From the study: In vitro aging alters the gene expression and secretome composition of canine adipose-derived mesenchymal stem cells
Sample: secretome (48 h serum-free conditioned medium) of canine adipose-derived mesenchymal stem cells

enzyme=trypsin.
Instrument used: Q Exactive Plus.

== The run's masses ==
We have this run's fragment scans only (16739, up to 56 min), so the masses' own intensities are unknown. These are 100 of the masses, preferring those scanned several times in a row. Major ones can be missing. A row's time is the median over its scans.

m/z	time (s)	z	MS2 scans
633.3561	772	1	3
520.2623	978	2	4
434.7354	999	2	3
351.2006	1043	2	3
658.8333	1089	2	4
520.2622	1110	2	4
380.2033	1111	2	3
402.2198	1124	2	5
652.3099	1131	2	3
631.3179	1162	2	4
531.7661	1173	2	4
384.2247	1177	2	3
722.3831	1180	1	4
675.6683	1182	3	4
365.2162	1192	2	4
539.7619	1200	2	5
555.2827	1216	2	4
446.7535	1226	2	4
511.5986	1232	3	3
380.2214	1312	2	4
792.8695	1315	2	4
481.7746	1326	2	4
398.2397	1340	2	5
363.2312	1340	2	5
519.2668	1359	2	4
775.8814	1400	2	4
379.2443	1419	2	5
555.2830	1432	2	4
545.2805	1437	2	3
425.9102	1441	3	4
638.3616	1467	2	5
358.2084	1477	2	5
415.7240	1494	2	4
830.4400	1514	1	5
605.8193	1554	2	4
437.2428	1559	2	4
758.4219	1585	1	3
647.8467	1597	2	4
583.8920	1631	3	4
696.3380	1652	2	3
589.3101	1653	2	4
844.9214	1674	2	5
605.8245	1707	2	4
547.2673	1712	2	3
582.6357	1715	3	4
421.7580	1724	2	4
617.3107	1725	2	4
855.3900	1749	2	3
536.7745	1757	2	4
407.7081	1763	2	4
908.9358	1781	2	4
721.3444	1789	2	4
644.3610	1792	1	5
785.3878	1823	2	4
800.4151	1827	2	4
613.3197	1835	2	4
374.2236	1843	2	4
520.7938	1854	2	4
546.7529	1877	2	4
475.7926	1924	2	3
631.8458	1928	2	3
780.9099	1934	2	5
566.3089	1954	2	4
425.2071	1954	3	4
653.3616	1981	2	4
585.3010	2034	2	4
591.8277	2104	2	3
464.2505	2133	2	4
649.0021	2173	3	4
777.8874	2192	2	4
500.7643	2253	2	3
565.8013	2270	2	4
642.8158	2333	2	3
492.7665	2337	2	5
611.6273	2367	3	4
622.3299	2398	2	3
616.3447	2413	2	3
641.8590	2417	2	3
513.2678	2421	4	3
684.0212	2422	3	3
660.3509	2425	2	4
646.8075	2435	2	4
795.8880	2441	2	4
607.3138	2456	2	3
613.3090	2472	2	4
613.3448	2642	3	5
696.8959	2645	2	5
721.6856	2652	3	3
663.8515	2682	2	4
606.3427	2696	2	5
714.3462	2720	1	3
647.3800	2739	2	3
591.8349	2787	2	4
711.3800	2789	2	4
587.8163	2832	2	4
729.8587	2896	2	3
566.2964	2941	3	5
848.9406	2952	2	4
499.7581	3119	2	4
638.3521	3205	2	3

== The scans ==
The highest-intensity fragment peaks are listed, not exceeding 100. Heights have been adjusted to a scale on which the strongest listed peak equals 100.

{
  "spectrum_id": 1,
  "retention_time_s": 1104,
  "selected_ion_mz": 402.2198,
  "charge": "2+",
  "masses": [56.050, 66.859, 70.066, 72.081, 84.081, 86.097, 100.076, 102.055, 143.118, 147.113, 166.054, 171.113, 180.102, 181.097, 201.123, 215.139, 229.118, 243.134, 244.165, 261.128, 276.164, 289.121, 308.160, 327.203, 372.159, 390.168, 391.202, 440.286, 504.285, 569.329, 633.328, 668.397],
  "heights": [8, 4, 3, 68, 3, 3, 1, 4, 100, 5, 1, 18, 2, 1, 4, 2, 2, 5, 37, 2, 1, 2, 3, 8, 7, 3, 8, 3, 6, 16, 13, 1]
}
Peak annotations: imm P (70.07) | imm V (72.08) | imm K-NH3 (84.08) | imm L/I (86.10) | imm E (102.06) | a2 (143.12) | y1 (147.11) | b2 (171.11) | VE-CO internal (201.12) | EI-CO internal (215.14) | VE internal (229.12) | EI internal (243.13) | y2 (244.17) | IM(+15.99) internal (261.13) | y5-H2O²⁺ (308.16) | y3-CH4SO (327.20) | EIM(+15.99)-H2O internal (372.16) | EIM(+15.99) internal (390.17) | y3 (391.20) | y4-CH4SO (440.29) | y4 (504.29) | y5-CH4SO (569.33) | y5 (633.33) | y6-CH4SO (668.40)
Best match: AVEIM(+15.99)PK - near certain, 99%

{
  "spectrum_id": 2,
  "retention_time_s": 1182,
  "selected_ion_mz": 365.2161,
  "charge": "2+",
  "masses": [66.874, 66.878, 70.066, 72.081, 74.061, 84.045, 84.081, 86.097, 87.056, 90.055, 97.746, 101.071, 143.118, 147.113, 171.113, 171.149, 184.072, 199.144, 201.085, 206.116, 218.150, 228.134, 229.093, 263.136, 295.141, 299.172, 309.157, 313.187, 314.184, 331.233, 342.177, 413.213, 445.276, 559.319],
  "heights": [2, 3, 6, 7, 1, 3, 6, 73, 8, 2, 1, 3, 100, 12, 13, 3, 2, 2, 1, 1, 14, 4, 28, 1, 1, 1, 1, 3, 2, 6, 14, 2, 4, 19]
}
Peak annotations: imm K-NH3 (84.08) | imm L/I (86.10) | imm N (87.06) | a2 (143.12) | y1 (147.11) | b2 (171.11) | y2 (218.15) | LN internal (228.13) | NN internal (229.09) | NLA internal (299.17) | y3 (331.23) | LNN internal (342.18) | NNLA internal (413.21) | y4 (445.28) | y5 (559.32)
Best match: GLNNLAK - very likely, 95%

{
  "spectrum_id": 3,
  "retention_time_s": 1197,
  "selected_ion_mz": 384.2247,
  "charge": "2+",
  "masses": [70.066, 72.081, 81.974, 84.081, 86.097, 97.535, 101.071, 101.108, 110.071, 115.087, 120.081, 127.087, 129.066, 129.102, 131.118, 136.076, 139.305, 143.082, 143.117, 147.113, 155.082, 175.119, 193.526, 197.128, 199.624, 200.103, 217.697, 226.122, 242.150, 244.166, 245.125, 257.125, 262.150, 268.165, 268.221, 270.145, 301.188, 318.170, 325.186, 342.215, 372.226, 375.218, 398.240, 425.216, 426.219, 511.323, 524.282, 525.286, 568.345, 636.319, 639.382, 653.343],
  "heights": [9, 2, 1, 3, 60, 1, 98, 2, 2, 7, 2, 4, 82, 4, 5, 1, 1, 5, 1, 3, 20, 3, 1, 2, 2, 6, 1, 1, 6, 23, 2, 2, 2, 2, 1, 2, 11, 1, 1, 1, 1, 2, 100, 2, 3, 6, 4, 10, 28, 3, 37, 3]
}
Peak annotations: imm P (70.07) | imm K-NH3 (84.08) | imm L/I (86.10) | a2 (101.07) | imm K (101.11) | AA-CO internal (115.09) | PG-CO internal (127.09) | b2 (129.07) | y1-H2O (129.10) | AA internal (143.08) | y1 (147.11) | PG internal (155.08) | y4²⁺ (199.62) | b3 (200.10) | AGL internal (242.15) | y2 (244.17) | b4 (257.13) | GLP internal (268.17) | y3 (301.19) | GLPG internal (325.19) | p-H2O²⁺ (375.22) | y4 (398.24) | y5 (511.32) | b7 (524.28) | y6 (568.35) | y7 (639.38)
Best match: GAAGLPGPK - near certain, 99%

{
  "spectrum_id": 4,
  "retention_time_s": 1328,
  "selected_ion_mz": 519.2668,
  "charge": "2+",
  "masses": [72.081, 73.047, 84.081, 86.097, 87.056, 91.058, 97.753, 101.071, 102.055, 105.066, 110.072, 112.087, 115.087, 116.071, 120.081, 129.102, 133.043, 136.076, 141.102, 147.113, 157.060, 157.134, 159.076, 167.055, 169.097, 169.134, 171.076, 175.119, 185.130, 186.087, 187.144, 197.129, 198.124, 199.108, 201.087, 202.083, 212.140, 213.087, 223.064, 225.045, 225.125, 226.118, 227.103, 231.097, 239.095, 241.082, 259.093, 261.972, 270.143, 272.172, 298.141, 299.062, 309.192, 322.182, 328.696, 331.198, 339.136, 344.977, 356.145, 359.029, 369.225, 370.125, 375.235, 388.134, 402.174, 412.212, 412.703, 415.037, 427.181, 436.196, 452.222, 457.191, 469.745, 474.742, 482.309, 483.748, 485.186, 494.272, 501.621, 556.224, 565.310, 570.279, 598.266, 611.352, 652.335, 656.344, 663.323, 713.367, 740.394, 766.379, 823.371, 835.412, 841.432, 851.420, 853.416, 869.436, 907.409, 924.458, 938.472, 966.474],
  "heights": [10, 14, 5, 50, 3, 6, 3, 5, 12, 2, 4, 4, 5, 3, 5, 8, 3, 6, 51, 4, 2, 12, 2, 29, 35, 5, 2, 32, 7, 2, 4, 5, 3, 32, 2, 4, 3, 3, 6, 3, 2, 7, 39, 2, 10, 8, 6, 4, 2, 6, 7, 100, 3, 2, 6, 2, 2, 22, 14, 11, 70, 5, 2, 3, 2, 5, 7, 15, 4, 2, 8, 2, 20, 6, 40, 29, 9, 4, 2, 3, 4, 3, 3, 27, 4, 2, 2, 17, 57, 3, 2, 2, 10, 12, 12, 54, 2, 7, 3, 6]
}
Peak annotations: imm L/I (86.10) | imm E (102.06) | imm R-NH3 (112.09) | a2 (141.10) | b2 (169.10) | y1 (175.12) | PE-CO internal (199.11) | PE internal (227.10) | EE-CO internal (231.10) | EE-H2O internal (241.08) | EE internal (259.09) | a3 (270.14) | y2 (272.17) | b3 (298.14) | PEE internal (356.15) | y3 (369.23) | EEE-H2O internal (370.13) | EEE internal (388.13) | b4 (427.18) | y8-H2O²⁺ (474.74) | y4 (482.31) | y8²⁺ (483.75) | PEEE internal (485.19) | b5 (556.22) | y5 (611.35) | y6 (740.39) | y7-H2O (851.42) | y7 (869.44)
Best match: APEEELPPR - near certain, 99%

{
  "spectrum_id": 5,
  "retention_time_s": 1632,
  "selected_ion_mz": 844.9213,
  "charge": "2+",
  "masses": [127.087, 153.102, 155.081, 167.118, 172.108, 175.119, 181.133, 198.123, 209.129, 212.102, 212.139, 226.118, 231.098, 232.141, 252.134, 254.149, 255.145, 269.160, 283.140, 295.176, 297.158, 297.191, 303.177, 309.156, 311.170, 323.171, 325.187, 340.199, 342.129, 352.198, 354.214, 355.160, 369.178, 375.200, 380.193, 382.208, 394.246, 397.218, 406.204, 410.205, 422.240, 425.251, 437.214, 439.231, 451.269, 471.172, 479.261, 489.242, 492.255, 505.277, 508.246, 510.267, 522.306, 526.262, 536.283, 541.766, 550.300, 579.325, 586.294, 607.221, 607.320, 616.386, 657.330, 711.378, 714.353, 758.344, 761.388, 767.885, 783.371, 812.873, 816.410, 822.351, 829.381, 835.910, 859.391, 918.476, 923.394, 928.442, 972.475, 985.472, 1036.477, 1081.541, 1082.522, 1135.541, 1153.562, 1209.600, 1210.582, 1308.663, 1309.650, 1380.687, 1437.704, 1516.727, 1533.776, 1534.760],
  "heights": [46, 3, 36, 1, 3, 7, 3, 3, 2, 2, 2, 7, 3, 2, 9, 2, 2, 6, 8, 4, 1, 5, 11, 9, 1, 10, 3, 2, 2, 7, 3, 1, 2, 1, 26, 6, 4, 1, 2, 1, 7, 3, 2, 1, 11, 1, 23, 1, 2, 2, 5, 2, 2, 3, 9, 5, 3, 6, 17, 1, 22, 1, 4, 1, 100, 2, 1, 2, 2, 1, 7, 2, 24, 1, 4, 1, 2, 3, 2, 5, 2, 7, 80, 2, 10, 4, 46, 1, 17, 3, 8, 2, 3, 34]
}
Peak annotations: a2 (127.09) | b2 (155.08) | y1 (175.12) | PGA internal (226.12) | y2 (232.14) | b3 (252.13) | PGV internal (254.15) | GAPG internal (283.14) | y3 (303.18) | b4 (309.16) | PPGA internal (323.17) | PGAV internal (325.19) | a5 (352.20) | APGE internal (355.16) | PGVN(+0.98) internal (369.18) | b5 (380.19) | PGAVG internal (382.21) | PPGAV internal (422.24) | a6 (451.27) | b6 (479.26) | y5 (489.24) | b7 (536.28) | y12²⁺ (541.77) | a8 (579.33) | y6 (586.29) | b8 (607.32) | y7 (657.33) | y8 (714.35) | b10 (761.39) | y18²⁺ (767.89) | y19²⁺ (816.41) | y9 (829.38) | p-H2O²⁺ (835.91) | y10 (928.44) | y11 (985.47) | y12 (1082.52) | y13-H2O (1135.54) | y13 (1153.56) | y14 (1210.58) | y15 (1309.65) | y16 (1380.69) | y17 (1437.70) | y18 (1534.76)
Best match: GPPGAVGAPGVN(+0.98)GAPGEAGR - near certain, 99%

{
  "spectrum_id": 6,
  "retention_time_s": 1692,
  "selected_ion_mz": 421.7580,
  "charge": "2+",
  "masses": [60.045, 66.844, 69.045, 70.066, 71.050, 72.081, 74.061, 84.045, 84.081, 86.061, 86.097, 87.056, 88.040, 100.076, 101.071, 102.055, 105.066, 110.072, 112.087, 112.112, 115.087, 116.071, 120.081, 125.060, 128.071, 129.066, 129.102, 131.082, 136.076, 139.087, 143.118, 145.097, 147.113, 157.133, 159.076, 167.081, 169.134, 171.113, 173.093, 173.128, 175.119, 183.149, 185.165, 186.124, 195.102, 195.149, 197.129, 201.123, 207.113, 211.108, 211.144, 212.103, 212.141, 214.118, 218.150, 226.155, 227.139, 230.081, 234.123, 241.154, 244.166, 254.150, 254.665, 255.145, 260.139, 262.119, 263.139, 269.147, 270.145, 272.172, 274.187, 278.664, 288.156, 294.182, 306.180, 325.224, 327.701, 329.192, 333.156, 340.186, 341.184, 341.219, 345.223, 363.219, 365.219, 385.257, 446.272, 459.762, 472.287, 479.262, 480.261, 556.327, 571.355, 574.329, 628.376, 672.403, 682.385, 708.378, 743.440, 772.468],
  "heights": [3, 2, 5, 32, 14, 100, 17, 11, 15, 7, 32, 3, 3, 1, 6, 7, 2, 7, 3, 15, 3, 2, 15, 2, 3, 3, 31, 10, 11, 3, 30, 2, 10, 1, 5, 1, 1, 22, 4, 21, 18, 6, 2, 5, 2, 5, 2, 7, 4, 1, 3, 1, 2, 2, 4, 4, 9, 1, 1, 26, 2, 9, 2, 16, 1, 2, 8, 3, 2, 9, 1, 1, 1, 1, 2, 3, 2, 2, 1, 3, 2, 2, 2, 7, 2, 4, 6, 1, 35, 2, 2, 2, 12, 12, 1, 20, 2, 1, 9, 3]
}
Peak annotations: imm S (60.05) | imm P (70.07) | imm V (72.08) | imm T (74.06) | imm L/I (86.10) | imm R-NH3 (112.09) | a2 (143.12) | AT-CO internal (145.10) | b2 (171.11) | AT internal (173.09) | TV-CO internal (173.13) | y1 (175.12) | LP-CO internal (183.15) | TV internal (201.12) | LP internal (211.14) | a3 (244.17) | b3-H2O (254.15) | y2-NH3 (255.15) | TVS-H2O internal (270.15) | y2 (272.17) | TVS internal (288.16) | y6-H2O²⁺ (327.70) | y7-H2O²⁺ (363.22) | y3 (385.26) | y4 (472.29) | y6 (672.40) | y7 (743.44)
Best match: VATVSLPR - near certain, 99%

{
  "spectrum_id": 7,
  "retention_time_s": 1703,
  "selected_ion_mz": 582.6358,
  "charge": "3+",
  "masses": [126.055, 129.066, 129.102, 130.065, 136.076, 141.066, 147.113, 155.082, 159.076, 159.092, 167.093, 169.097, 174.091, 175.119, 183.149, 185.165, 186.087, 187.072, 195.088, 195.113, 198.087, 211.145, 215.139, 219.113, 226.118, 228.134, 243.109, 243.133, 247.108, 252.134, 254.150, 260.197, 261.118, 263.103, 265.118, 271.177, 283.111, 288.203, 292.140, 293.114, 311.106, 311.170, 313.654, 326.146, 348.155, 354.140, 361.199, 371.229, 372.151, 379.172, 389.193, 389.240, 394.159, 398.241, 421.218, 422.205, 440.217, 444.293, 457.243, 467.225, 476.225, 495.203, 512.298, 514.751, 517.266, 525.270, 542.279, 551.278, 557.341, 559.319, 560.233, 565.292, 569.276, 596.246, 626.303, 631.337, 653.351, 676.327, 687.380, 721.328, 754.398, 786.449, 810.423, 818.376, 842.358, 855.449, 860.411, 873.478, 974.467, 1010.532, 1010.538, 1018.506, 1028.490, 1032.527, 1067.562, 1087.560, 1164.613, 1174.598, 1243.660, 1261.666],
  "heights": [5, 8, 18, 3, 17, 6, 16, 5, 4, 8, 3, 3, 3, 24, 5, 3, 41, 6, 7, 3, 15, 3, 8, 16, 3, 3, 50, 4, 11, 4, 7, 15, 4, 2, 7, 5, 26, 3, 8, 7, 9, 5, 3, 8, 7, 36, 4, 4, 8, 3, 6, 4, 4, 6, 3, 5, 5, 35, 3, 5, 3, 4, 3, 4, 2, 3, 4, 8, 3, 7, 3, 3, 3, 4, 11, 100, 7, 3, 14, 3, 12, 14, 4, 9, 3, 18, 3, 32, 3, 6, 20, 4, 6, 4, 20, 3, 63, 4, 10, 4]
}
Peak annotations: PG internal (155.08) | a2 (159.08) | GH-CO internal (167.09) | y1 (175.12) | LP-CO internal (183.15) | GQ internal (186.09) | b2 (187.07) | GH internal (195.09) | PP internal (195.11) | LP internal (211.15) | VQ internal (228.13) | GGQ internal (243.11) | PPG internal (252.13) | y2-NH3 (271.18) | y2 (288.20) | PGH internal (292.14) | b4-H2O (354.14) | b4 (372.15) | PGHS internal (379.17) | PPGH internal (389.19) | y4 (444.29) | b5-H2O (467.23) | PPGHS internal (476.23) | y5 (559.32) | y12²⁺ (631.34) | y6 (687.38) | y7 (786.45) | y8 (873.48) | y9 (1010.54) | y10 (1067.56) | y11 (1164.61) | y12-H2O (1243.66) | y12 (1261.67)
Best match: EGGQLPPGHSVQDGVLR - near certain, 99%
Apparently also in the isolation window: M(+15.99)YTTTYELK, charge 2, m/z 583.28; its peaks: y1 (147.11) | y2 (260.20) | b2 (311.11) | y3 (389.24) | y5 (653.35) | y6 (754.40) | y7 (855.45) | y8 (1018.51)

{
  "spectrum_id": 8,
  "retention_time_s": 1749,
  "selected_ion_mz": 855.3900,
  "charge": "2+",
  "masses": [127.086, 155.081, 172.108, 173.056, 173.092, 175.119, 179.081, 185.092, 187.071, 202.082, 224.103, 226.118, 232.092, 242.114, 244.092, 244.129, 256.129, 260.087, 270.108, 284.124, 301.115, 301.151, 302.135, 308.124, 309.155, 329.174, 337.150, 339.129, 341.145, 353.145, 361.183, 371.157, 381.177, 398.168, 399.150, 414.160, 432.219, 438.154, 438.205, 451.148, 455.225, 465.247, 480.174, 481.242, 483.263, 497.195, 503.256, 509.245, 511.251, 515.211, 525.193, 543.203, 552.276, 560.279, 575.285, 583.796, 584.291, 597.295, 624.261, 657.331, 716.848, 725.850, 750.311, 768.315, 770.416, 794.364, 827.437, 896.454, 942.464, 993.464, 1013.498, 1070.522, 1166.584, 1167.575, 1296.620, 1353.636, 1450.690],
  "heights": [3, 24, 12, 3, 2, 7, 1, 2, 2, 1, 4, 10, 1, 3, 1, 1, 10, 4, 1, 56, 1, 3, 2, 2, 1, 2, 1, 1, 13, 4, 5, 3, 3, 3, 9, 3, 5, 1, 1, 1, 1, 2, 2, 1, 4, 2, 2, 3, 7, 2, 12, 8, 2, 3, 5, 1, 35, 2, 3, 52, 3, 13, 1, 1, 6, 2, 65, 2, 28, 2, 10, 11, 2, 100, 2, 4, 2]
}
Peak annotations: PG-CO internal (127.09) | PG internal (155.08) | b2 (173.06) | y1 (175.12) | SP internal (185.09) | GE internal (187.07) | GSP-H2O internal (224.10) | PGA internal (226.12) | a3 (232.09) | GSP internal (242.11) | GAN(+0.98) internal (244.09) | b3 (260.09) | PGE internal (284.12) | GAN(+0.98)G internal (301.12) | b4-H2O (339.13) | GEPG internal (341.15) | y3 (361.18) | SPGE internal (371.16) | PGEP internal (381.18) | PGAN(+0.98)G internal (398.17) | b5 (414.16) | y4 (432.22) | y5 (503.26) | PGAN(+0.98)GL internal (511.25) | a6 (515.21) | b6-H2O (525.19) | b6 (543.20) | y6 (560.28) | y13-H2O²⁺ (575.29) | y13²⁺ (584.29) | y7 (657.33) | y16-H2O²⁺ (716.85) | y16²⁺ (725.85) | b9-H2O (750.31) | b9 (768.32) | y8 (770.42) | y9 (827.44) | y10 (942.46) | y11 (1013.50) | y12 (1070.52) | y13 (1167.58) | y14 (1296.62) | y15 (1353.64) | y16 (1450.69)
Best match: DGSPGEPGAN(+0.98)GLPGAAGER - near certain, 99%

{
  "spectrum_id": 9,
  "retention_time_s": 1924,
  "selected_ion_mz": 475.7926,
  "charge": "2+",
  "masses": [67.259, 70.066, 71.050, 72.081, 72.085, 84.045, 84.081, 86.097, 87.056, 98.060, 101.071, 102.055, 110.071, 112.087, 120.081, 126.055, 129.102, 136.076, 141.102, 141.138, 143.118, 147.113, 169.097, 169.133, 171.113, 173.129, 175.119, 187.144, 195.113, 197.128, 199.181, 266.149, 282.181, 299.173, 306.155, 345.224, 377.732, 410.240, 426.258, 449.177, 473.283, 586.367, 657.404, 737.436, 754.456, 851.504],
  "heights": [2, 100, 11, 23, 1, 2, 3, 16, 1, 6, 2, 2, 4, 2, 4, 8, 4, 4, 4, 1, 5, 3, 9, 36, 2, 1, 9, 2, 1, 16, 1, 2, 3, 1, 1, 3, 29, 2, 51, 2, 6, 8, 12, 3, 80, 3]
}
Peak annotations: imm P (70.07) | imm V (72.08) | imm Q-NH3 (84.05) | imm L/I (86.10) | imm Q (101.07) | imm R-NH3 (112.09) | PA-CO internal (141.10) | GL-CO internal (143.12) | PA internal (169.10) | a2 (169.13) | GL internal (171.11) | y1 (175.12) | PP internal (195.11) | b2 (197.13) | PPA internal (266.15) | PAI internal (282.18) | IQG internal (299.17) | y3 (345.22) | y7²⁺ (377.73) | PAIQ internal (410.24) | y8²⁺ (426.26) | y4 (473.28) | y5 (586.37) | y6 (657.40) | y7-NH3 (737.44) | y7 (754.46) | y8 (851.50)
Best match: VPPAIQGLR - near certain, 99%

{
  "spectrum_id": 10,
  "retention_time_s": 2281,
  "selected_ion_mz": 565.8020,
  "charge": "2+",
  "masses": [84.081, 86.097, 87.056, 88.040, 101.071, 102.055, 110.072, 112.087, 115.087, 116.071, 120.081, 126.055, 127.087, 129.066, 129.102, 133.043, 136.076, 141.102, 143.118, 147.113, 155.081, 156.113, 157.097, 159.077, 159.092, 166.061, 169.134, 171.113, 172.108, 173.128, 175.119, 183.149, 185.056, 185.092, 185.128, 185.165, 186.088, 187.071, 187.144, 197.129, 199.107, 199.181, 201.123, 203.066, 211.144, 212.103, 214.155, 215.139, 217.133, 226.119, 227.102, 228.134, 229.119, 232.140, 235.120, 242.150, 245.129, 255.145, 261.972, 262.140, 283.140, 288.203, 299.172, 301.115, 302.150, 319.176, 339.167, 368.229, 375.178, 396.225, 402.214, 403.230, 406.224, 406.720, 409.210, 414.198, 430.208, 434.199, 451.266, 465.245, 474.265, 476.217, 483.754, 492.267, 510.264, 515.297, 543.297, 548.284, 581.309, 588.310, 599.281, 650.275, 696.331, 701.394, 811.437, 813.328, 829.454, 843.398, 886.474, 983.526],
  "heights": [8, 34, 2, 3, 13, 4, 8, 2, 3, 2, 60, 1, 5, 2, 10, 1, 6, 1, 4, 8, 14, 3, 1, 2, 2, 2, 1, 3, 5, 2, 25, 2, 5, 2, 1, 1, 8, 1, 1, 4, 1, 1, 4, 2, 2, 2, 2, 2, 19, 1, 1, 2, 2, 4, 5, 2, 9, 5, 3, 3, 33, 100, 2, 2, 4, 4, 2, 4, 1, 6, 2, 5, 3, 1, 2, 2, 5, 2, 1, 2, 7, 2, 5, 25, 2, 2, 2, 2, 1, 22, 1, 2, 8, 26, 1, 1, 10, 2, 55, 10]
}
Peak annotations: imm L/I (86.10) | imm N (87.06) | imm D (88.04) | imm Q (101.07) | imm R-NH3 (112.09) | imm F (120.08) | PG-CO internal (127.09) | PG internal (155.08) | AD-CO internal (159.08) | y1 (175.12) | GQ internal (186.09) | AD internal (187.07) | DL-CO internal (201.12) | QL-CO internal (214.16) | a2 (217.13) | LN internal (228.13) | DL internal (229.12) | QL internal (242.15) | b2 (245.13) | PGQ internal (283.14) | y2 (288.20) | GQL internal (299.17) | NAD internal (301.12) | b3 (302.15) | PGQL internal (396.23) | a4 (402.21) | y3 (403.23) | y7-H2O²⁺ (406.22) | y7-NH3²⁺ (406.72) | LNAD internal (414.20) | b4 (430.21) | y4 (474.27) | y9-NH3²⁺ (483.75) | y9²⁺ (492.27) | PGQLN internal (510.26) | a5 (515.30) | b5 (543.30) | y5 (588.31) | y6 (701.39) | y7-H2O (811.44) | y7 (829.45) | b8 (843.40) | y8 (886.47) | y9 (983.53)
Best match: FPGQLNADLR - near certain, 99%

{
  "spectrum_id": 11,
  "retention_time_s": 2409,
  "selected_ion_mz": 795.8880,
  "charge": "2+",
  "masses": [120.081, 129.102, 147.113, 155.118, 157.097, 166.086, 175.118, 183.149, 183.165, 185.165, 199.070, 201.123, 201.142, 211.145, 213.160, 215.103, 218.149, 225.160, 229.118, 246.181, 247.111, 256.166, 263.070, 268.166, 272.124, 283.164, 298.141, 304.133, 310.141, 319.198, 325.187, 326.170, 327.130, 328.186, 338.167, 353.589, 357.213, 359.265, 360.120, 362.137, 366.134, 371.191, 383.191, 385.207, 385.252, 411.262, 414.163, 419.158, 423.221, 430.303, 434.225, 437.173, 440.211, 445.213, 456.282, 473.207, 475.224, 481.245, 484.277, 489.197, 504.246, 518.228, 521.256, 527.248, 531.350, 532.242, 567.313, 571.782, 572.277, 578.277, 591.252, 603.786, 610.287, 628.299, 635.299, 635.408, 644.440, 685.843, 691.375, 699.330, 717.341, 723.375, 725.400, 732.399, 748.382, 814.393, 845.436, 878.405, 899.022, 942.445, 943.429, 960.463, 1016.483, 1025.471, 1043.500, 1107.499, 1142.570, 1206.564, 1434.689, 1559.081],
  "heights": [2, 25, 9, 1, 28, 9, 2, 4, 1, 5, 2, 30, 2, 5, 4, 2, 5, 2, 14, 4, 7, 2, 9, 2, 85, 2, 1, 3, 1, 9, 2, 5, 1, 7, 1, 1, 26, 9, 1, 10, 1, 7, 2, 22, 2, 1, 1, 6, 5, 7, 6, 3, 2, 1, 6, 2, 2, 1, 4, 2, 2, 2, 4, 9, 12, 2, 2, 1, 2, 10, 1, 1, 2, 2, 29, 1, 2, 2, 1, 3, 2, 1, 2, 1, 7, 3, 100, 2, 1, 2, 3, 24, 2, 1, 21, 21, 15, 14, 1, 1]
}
Peak annotations: a2 (129.10) | y1 (147.11) | b2 (157.10) | PL-CO internal (183.15) | IV-CO internal (185.17) | y2-NH3 (201.12) | PL internal (211.15) | IV internal (213.16) | VD internal (215.10) | y2 (218.15) | DI internal (229.12) | VM(+15.99) internal (247.11) | M(+15.99)D internal (263.07) | PLG internal (268.17) | b3 (272.12) | y3 (319.20) | PLGG internal (325.19) | DPL internal (326.17) | VDI internal (328.19) | a4 (357.21) | M(+15.99)DP internal (360.12) | VM(+15.99)D internal (362.14) | DPLG internal (383.19) | b4 (385.21) | y9²⁺ (423.22) | y4 (434.23) | a5 (456.28) | M(+15.99)DPL internal (473.21) | DIVM(+15.99) internal (475.22) | b5 (484.28) | y5 (521.26) | PLGGSD internal (527.25) | b6-CH4SO (567.31) | y6 (578.28) | y12²⁺ (603.79) | y7 (635.30) | y8 (748.38) | y9 (845.44) | y10-H2O (942.45) | y10-NH3 (943.43) | y10 (960.46) | y11-CH4SO (1043.50) | y11 (1107.50) | y12-CH4SO (1142.57) | y12 (1206.56) | y14 (1434.69)
Best match: GVDIVM(+15.99)DPLGGSDTAK - near certain, 99%

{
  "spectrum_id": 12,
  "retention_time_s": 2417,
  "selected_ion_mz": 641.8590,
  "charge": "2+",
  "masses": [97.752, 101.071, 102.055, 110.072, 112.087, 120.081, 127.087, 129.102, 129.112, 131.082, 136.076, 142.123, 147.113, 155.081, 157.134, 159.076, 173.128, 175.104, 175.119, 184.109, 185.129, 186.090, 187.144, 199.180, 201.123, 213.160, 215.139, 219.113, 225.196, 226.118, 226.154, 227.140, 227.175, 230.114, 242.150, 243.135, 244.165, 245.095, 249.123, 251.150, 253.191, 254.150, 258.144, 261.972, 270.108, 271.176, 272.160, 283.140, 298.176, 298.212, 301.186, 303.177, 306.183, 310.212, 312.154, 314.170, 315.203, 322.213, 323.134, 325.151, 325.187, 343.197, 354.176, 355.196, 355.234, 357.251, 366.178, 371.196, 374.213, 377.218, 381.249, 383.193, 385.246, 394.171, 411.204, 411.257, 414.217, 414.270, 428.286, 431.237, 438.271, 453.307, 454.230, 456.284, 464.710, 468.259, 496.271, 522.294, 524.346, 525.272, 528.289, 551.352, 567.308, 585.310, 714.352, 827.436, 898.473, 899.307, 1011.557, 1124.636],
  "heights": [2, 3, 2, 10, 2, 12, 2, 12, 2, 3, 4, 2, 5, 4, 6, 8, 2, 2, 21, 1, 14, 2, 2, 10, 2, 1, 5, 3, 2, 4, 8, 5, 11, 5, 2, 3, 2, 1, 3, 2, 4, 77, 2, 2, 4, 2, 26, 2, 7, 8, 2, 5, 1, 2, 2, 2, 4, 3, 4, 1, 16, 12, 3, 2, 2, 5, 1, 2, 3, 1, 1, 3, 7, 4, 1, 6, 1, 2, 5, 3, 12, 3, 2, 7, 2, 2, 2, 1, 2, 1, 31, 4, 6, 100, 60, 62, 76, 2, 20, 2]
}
Peak annotations: imm Q (101.07) | imm E (102.06) | imm R-NH3 (112.09) | GP-CO internal (127.09) | imm R (129.11) | a2 (131.08) | GP internal (155.08) | LA-CO internal (157.13) | b2 (159.08) | y1 (175.12) | LA internal (185.13) | TL-CO internal (187.14) | LL-CO internal (199.18) | TL internal (215.14) | PGA internal (226.12) | LL internal (227.18) | LE internal (243.14) | a3 (244.17) | b3-H2O (254.15) | b3 (272.16) | GPGA internal (283.14) | LLA internal (298.21) | y2 (303.18) | ALE internal (314.17) | PGAQ internal (354.18) | a4 (357.25) | y3 (374.21) | b4 (385.25) | y8²⁺ (414.22) | a5 (428.29) | y4 (431.24) | b5-H2O (438.27) | b5 (456.28) | y5 (528.29) | b6-H2O (551.35) | y6 (585.31) | y7 (714.35) | y8 (827.44) | y9 (898.47) | y10 (1011.56) | y11 (1124.64)
Best match: GTLLALEGPGAQR - near certain, 99%

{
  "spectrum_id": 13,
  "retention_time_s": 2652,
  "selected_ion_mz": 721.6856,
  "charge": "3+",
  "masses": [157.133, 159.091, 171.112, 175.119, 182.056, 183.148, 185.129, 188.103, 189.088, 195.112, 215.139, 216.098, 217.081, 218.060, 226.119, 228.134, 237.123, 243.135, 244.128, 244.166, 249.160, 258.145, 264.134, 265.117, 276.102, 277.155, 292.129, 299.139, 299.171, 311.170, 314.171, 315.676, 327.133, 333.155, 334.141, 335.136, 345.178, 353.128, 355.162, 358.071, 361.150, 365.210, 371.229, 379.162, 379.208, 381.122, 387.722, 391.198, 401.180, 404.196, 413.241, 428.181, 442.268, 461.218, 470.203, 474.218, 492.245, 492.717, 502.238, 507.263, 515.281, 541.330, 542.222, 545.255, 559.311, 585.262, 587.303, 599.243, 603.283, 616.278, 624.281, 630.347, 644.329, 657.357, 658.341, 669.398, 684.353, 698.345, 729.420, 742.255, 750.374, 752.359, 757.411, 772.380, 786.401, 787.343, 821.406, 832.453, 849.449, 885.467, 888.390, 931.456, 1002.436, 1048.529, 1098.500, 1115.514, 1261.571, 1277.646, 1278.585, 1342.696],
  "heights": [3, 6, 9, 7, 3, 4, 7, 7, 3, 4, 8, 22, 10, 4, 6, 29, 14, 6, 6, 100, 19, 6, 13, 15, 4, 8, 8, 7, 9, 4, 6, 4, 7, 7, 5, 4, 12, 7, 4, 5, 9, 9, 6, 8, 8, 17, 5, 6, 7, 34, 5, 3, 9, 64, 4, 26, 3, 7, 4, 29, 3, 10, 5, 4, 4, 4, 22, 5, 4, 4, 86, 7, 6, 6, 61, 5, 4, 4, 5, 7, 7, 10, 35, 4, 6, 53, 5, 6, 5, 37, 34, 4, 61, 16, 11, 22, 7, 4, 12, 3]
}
Peak annotations: LA-CO internal (157.13) | AV internal (171.11) | LA internal (185.13) | NT-CO internal (188.10) | a2 (189.09) | EL-CO internal (215.14) | NT internal (216.10) | b2 (217.08) | GC(+57.02) internal (218.06) | VQ internal (228.13) | TY-CO internal (237.12) | EL internal (243.14) | DK internal (244.13) | y2 (244.17) | YL-CO internal (249.16) | KE internal (258.15) | QY-CO internal (264.13) | TY internal (265.12) | YL internal (277.16) | QY internal (292.13) | YY-CO internal (299.14) | AVQ internal (299.17) | ELA internal (314.17) | YY internal (327.13) | b3 (345.18) | NTY-H2O internal (361.15) | KEL internal (371.23) | NTY internal (379.16) | b7²⁺ (379.21) | YGC(+57.02) internal (381.12) | VQY internal (391.20) | y3 (404.20) | ELAV internal (413.24) | TYY internal (428.18) | KELA internal (442.27) | y4 (461.22) | b4 (474.22) | YLNT internal (492.25) | y8-H2O²⁺ (492.72) | NTYY internal (542.22) | a5 (559.31) | b5 (587.30) | y5 (624.28) | a6 (630.35) | b6 (658.34) | b7 (757.41) | y6 (787.34) | b8 (885.47) | y7 (888.39) | y8 (1002.44) | b9 (1048.53) | y9-NH3 (1098.50) | y9 (1115.51) | y10 (1278.59)
Best match: TDKELAVQYLNTYYGC(+57.02)PK - near certain, 99%

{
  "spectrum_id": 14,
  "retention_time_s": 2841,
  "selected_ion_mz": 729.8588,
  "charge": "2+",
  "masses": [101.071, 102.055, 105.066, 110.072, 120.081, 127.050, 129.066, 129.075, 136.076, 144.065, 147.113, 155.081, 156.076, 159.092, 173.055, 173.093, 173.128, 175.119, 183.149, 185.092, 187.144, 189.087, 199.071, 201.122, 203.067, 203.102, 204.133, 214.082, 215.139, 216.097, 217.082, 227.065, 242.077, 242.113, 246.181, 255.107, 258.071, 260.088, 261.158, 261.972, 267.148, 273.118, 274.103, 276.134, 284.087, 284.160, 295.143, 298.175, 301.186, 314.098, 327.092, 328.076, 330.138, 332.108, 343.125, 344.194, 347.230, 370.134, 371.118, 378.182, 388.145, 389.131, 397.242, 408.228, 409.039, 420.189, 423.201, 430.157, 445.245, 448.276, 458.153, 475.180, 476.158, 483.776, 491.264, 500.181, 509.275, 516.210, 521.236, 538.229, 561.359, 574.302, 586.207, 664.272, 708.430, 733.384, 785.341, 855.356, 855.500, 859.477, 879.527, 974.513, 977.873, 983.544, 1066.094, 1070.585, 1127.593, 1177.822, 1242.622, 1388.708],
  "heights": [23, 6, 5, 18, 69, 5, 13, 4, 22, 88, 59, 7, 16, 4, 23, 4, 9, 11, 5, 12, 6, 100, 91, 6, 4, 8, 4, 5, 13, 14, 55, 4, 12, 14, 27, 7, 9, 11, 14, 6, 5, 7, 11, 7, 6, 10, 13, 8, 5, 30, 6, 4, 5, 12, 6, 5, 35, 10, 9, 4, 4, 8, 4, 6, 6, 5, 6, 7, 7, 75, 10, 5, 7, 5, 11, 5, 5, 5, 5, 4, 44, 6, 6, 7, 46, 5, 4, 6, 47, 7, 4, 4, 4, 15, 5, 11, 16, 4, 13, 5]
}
Peak annotations: imm Q (101.07) | imm F (120.08) | y1 (147.11) | N(+0.98)G internal (173.06) | TV-CO internal (173.13) | TT-H2O internal (185.09) | IT-CO internal (187.14) | a2 (189.09) | b2-H2O (199.07) | TV internal (201.12) | TT internal (203.10) | IT internal (215.14) | SQ internal (216.10) | b2 (217.08) | N(+0.98)GS-H2O internal (242.08) | y2 (246.18) | GSQ-H2O internal (255.11) | N(+0.98)GS internal (260.09) | FI internal (261.16) | FF-CO internal (267.15) | GSQ internal (273.12) | TN(+0.98)G internal (274.10) | QF internal (276.13) | FF internal (295.14) | b3-H2O (314.10) | b3 (332.11) | y3 (347.23) | b4-H2O (371.12) | N(+0.98)GSQ internal (388.15) | b4 (389.13) | FFI internal (408.23) | GSQF internal (420.19) | QFF internal (423.20) | y4 (448.28) | b5-H2O (458.15) | b5 (476.16) | FFIT internal (509.28) | y5 (561.36) | b6-H2O (586.21) | y6 (708.43) | y7 (855.50) | y8 (983.54) | y9 (1070.59) | y10 (1127.59) | y11 (1242.62)
Best match: DTN(+0.98)GSQFFITTVK - near certain, 99%

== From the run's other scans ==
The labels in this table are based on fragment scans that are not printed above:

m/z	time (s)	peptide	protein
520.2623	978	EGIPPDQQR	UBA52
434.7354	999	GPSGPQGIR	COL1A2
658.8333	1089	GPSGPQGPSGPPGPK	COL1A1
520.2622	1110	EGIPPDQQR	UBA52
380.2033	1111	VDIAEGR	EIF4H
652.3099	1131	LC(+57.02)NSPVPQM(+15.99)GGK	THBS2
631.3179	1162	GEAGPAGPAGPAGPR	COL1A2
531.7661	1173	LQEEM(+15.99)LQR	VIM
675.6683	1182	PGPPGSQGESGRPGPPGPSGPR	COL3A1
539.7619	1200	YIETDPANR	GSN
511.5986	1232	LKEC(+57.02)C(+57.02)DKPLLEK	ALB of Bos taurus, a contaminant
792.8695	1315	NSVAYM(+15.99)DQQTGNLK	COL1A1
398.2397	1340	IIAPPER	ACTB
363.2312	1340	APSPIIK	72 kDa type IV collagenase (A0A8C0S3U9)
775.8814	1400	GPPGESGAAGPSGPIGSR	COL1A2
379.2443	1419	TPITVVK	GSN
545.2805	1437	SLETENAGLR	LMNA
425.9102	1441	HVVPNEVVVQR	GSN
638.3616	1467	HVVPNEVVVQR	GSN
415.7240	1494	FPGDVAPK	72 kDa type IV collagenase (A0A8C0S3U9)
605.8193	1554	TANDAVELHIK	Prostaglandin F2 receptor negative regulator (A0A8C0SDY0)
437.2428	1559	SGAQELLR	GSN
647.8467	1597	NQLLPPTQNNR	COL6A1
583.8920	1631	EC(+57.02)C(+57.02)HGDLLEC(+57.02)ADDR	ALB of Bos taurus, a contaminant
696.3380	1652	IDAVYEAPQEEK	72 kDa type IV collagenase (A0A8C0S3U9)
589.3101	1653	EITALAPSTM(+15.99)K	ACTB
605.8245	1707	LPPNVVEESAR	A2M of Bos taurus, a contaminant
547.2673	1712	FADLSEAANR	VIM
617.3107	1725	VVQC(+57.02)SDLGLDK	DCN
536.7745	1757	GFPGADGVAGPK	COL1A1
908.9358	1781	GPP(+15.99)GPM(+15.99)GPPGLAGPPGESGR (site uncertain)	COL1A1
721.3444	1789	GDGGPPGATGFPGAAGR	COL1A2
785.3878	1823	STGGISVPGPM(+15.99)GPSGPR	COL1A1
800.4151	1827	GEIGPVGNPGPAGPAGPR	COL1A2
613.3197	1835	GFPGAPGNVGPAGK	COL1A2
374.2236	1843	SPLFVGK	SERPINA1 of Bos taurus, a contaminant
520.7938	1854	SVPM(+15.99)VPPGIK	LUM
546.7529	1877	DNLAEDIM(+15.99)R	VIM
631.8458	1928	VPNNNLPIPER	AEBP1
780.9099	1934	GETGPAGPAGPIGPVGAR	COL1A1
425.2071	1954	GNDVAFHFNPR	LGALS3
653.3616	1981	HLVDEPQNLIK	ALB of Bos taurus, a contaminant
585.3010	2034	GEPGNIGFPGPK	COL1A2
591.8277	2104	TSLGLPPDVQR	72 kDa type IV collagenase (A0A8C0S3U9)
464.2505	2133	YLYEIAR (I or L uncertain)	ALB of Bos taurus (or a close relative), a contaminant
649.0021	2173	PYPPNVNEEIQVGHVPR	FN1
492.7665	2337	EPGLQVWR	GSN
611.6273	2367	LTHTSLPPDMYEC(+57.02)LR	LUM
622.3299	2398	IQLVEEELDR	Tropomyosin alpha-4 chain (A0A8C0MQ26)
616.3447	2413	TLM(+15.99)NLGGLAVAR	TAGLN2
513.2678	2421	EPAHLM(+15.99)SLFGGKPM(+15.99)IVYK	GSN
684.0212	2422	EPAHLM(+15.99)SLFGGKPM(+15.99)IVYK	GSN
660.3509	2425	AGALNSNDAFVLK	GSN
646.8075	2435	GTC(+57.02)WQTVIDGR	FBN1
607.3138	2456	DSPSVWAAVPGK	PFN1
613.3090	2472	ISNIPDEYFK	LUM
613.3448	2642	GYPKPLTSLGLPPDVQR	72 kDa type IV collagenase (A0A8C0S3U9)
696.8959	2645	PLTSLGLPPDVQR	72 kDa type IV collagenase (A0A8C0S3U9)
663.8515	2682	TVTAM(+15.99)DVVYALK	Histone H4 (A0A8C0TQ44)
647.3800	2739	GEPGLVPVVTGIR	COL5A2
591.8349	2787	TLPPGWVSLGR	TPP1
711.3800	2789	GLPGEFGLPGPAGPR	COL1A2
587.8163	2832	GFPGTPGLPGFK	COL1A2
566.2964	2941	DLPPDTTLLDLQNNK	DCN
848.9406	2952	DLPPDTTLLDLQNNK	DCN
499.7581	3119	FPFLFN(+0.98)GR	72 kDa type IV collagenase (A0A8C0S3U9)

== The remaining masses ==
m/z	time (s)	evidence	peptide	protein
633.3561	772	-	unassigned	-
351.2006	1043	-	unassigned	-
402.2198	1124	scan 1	AVEIM(+15.99)PK	GSN
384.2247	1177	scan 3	GAAGLPGPK	COL1A1
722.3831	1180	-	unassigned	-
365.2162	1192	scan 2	GLNNLAK	DCN
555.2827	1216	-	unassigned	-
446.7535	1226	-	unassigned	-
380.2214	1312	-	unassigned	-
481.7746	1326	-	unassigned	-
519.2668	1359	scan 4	APEEELPPR	ECM1
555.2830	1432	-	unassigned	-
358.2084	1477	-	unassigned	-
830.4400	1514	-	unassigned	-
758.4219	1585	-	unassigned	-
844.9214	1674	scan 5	GPPGAVGAPGVN(+0.98)GAPGEAGR	COL1A2
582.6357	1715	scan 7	EGGQLPPGHSVQDGVLR	HSPG2
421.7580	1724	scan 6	VATVSLPR	Trypsin (P00761) of Sus scrofa, a contaminant
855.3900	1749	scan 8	DGSPGEPGAN(+0.98)GLPGAAGER	COL3A1
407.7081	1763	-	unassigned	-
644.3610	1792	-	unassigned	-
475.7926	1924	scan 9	VPPAIQGLR	VASN
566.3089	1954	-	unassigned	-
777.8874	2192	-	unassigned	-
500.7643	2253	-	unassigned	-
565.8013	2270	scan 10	FPGQLNADLR	TUBB4B
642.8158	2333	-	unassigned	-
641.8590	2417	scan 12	GTLLALEGPGAQR	THBS2
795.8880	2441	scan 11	GVDIVM(+15.99)DPLGGSDTAK	VAT1
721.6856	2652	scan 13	TDKELAVQYLNTYYGC(+57.02)PK	72 kDa type IV collagenase (A0A8C0S3U9)
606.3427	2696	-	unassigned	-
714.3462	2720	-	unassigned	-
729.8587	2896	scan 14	DTN(+0.98)GSQFFITTVK	PPIB
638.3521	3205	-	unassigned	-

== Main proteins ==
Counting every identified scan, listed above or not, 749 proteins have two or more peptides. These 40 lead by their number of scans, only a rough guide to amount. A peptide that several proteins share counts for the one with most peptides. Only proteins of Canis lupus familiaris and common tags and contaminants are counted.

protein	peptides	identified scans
Collagen alpha-2(I) chain (COL1A2, O46392)	101	299
Gelsolin (GSN, A0A8I3P0N3)	65	237
Collagen alpha-1(I) chain (COL1A1, Q9XSJ7)	81	201
Collagen type III alpha 1 chain (COL3A1, A0A8C0MYN9)	73	190
Fibronectin (FN1, Q28275)	82	169
Albumin (ALB, P02769, Bos taurus), a common contaminant	54	148
Plectin (PLEC, A0A8I3MZG2)	120	129
AHNAK nucleoprotein (AHNAK, A0A8C0MJ24)	113	128
Basement membrane-specific heparan sulfate proteoglycan core protein (HSPG2, A0A8C0M575)	86	125
Collagen type V alpha 2 chain (COL5A2, A0A8C0N620)	61	116
Fibrillin-1 (FBN1, A0A8C0T391)	85	115
Filamin A (FLNA, A0A8C0TBZ3)	86	113
72 kDa type IV collagenase (A0A8C0S3U9)	42	105
Vimentin (VIM, A0A8C0N8E3)	37	92
Prelamin-A/C (LMNA, A0A8C0TCD0)	52	83
Actin, cytoplasmic 1 (ACTB, O18840)	28	74
Alpha-2-macroglobulin (A2M, Q7SIH1, Bos taurus), a common contaminant	54	70
Collagen alpha-1(VI) chain (COL6A1, A0A8C0Z1U8)	36	64
Laminin subunit gamma-1 (LAMC1, A0A8C0M627)	46	61
Decorin (DCN, Q29393)	20	58
Filamin B (FLNB, A0A8C0PEU4)	55	57
Adipocyte enhancer-binding protein 1 (AEBP1, A0A8I3NCZ1)	32	57
Laminin subunit alpha-2 (LAMA2, A0A8I3RRA4)	51	54
Laminin subunit alpha-4 (A0A8C0RCM6)	44	53
Thrombospondin-2 (THBS2, A0A8I3NB75)	30	53
Complement C3 (C3, A0A8C0NYP3)	46	52
Laminin subunit beta-1 (LAMB1, A0A8C0PGS7)	42	50
Prosaposin (A0A8C0N508)	29	48
Lumican (LUM, A0A8C0SV20)	14	48
Actinin alpha 1 (ACTN1, A0A8C0SG02)	34	47
Heat shock protein 90 alpha family class A member 1 (HSP90AA1, A0A8C0S0X3)	26	46
Myosin-9 (MYH9, Q258K2)	40	45
Moesin (MSN, A0A8C0NFX2)	34	45
Alpha-2-HS-glycoprotein (AHSG, P12763, Bos taurus), a common contaminant	14	45
Latent-transforming growth factor beta-binding protein 2 (A0A8C0P704)	31	43
Extracellular matrix protein 1 (ECM1, A0A8I3P5P0)	24	43
Cathepsin B (CTSB, A0A8C0P4G7)	18	42
Talin 1 (TLN1, A0A8C0SER8)	39	41
Serpin family F member 1 (SERPINF1, A0A8C0PWC9)	21	41
Complement factor D (CFD, A0A8C0S7R6)	17	41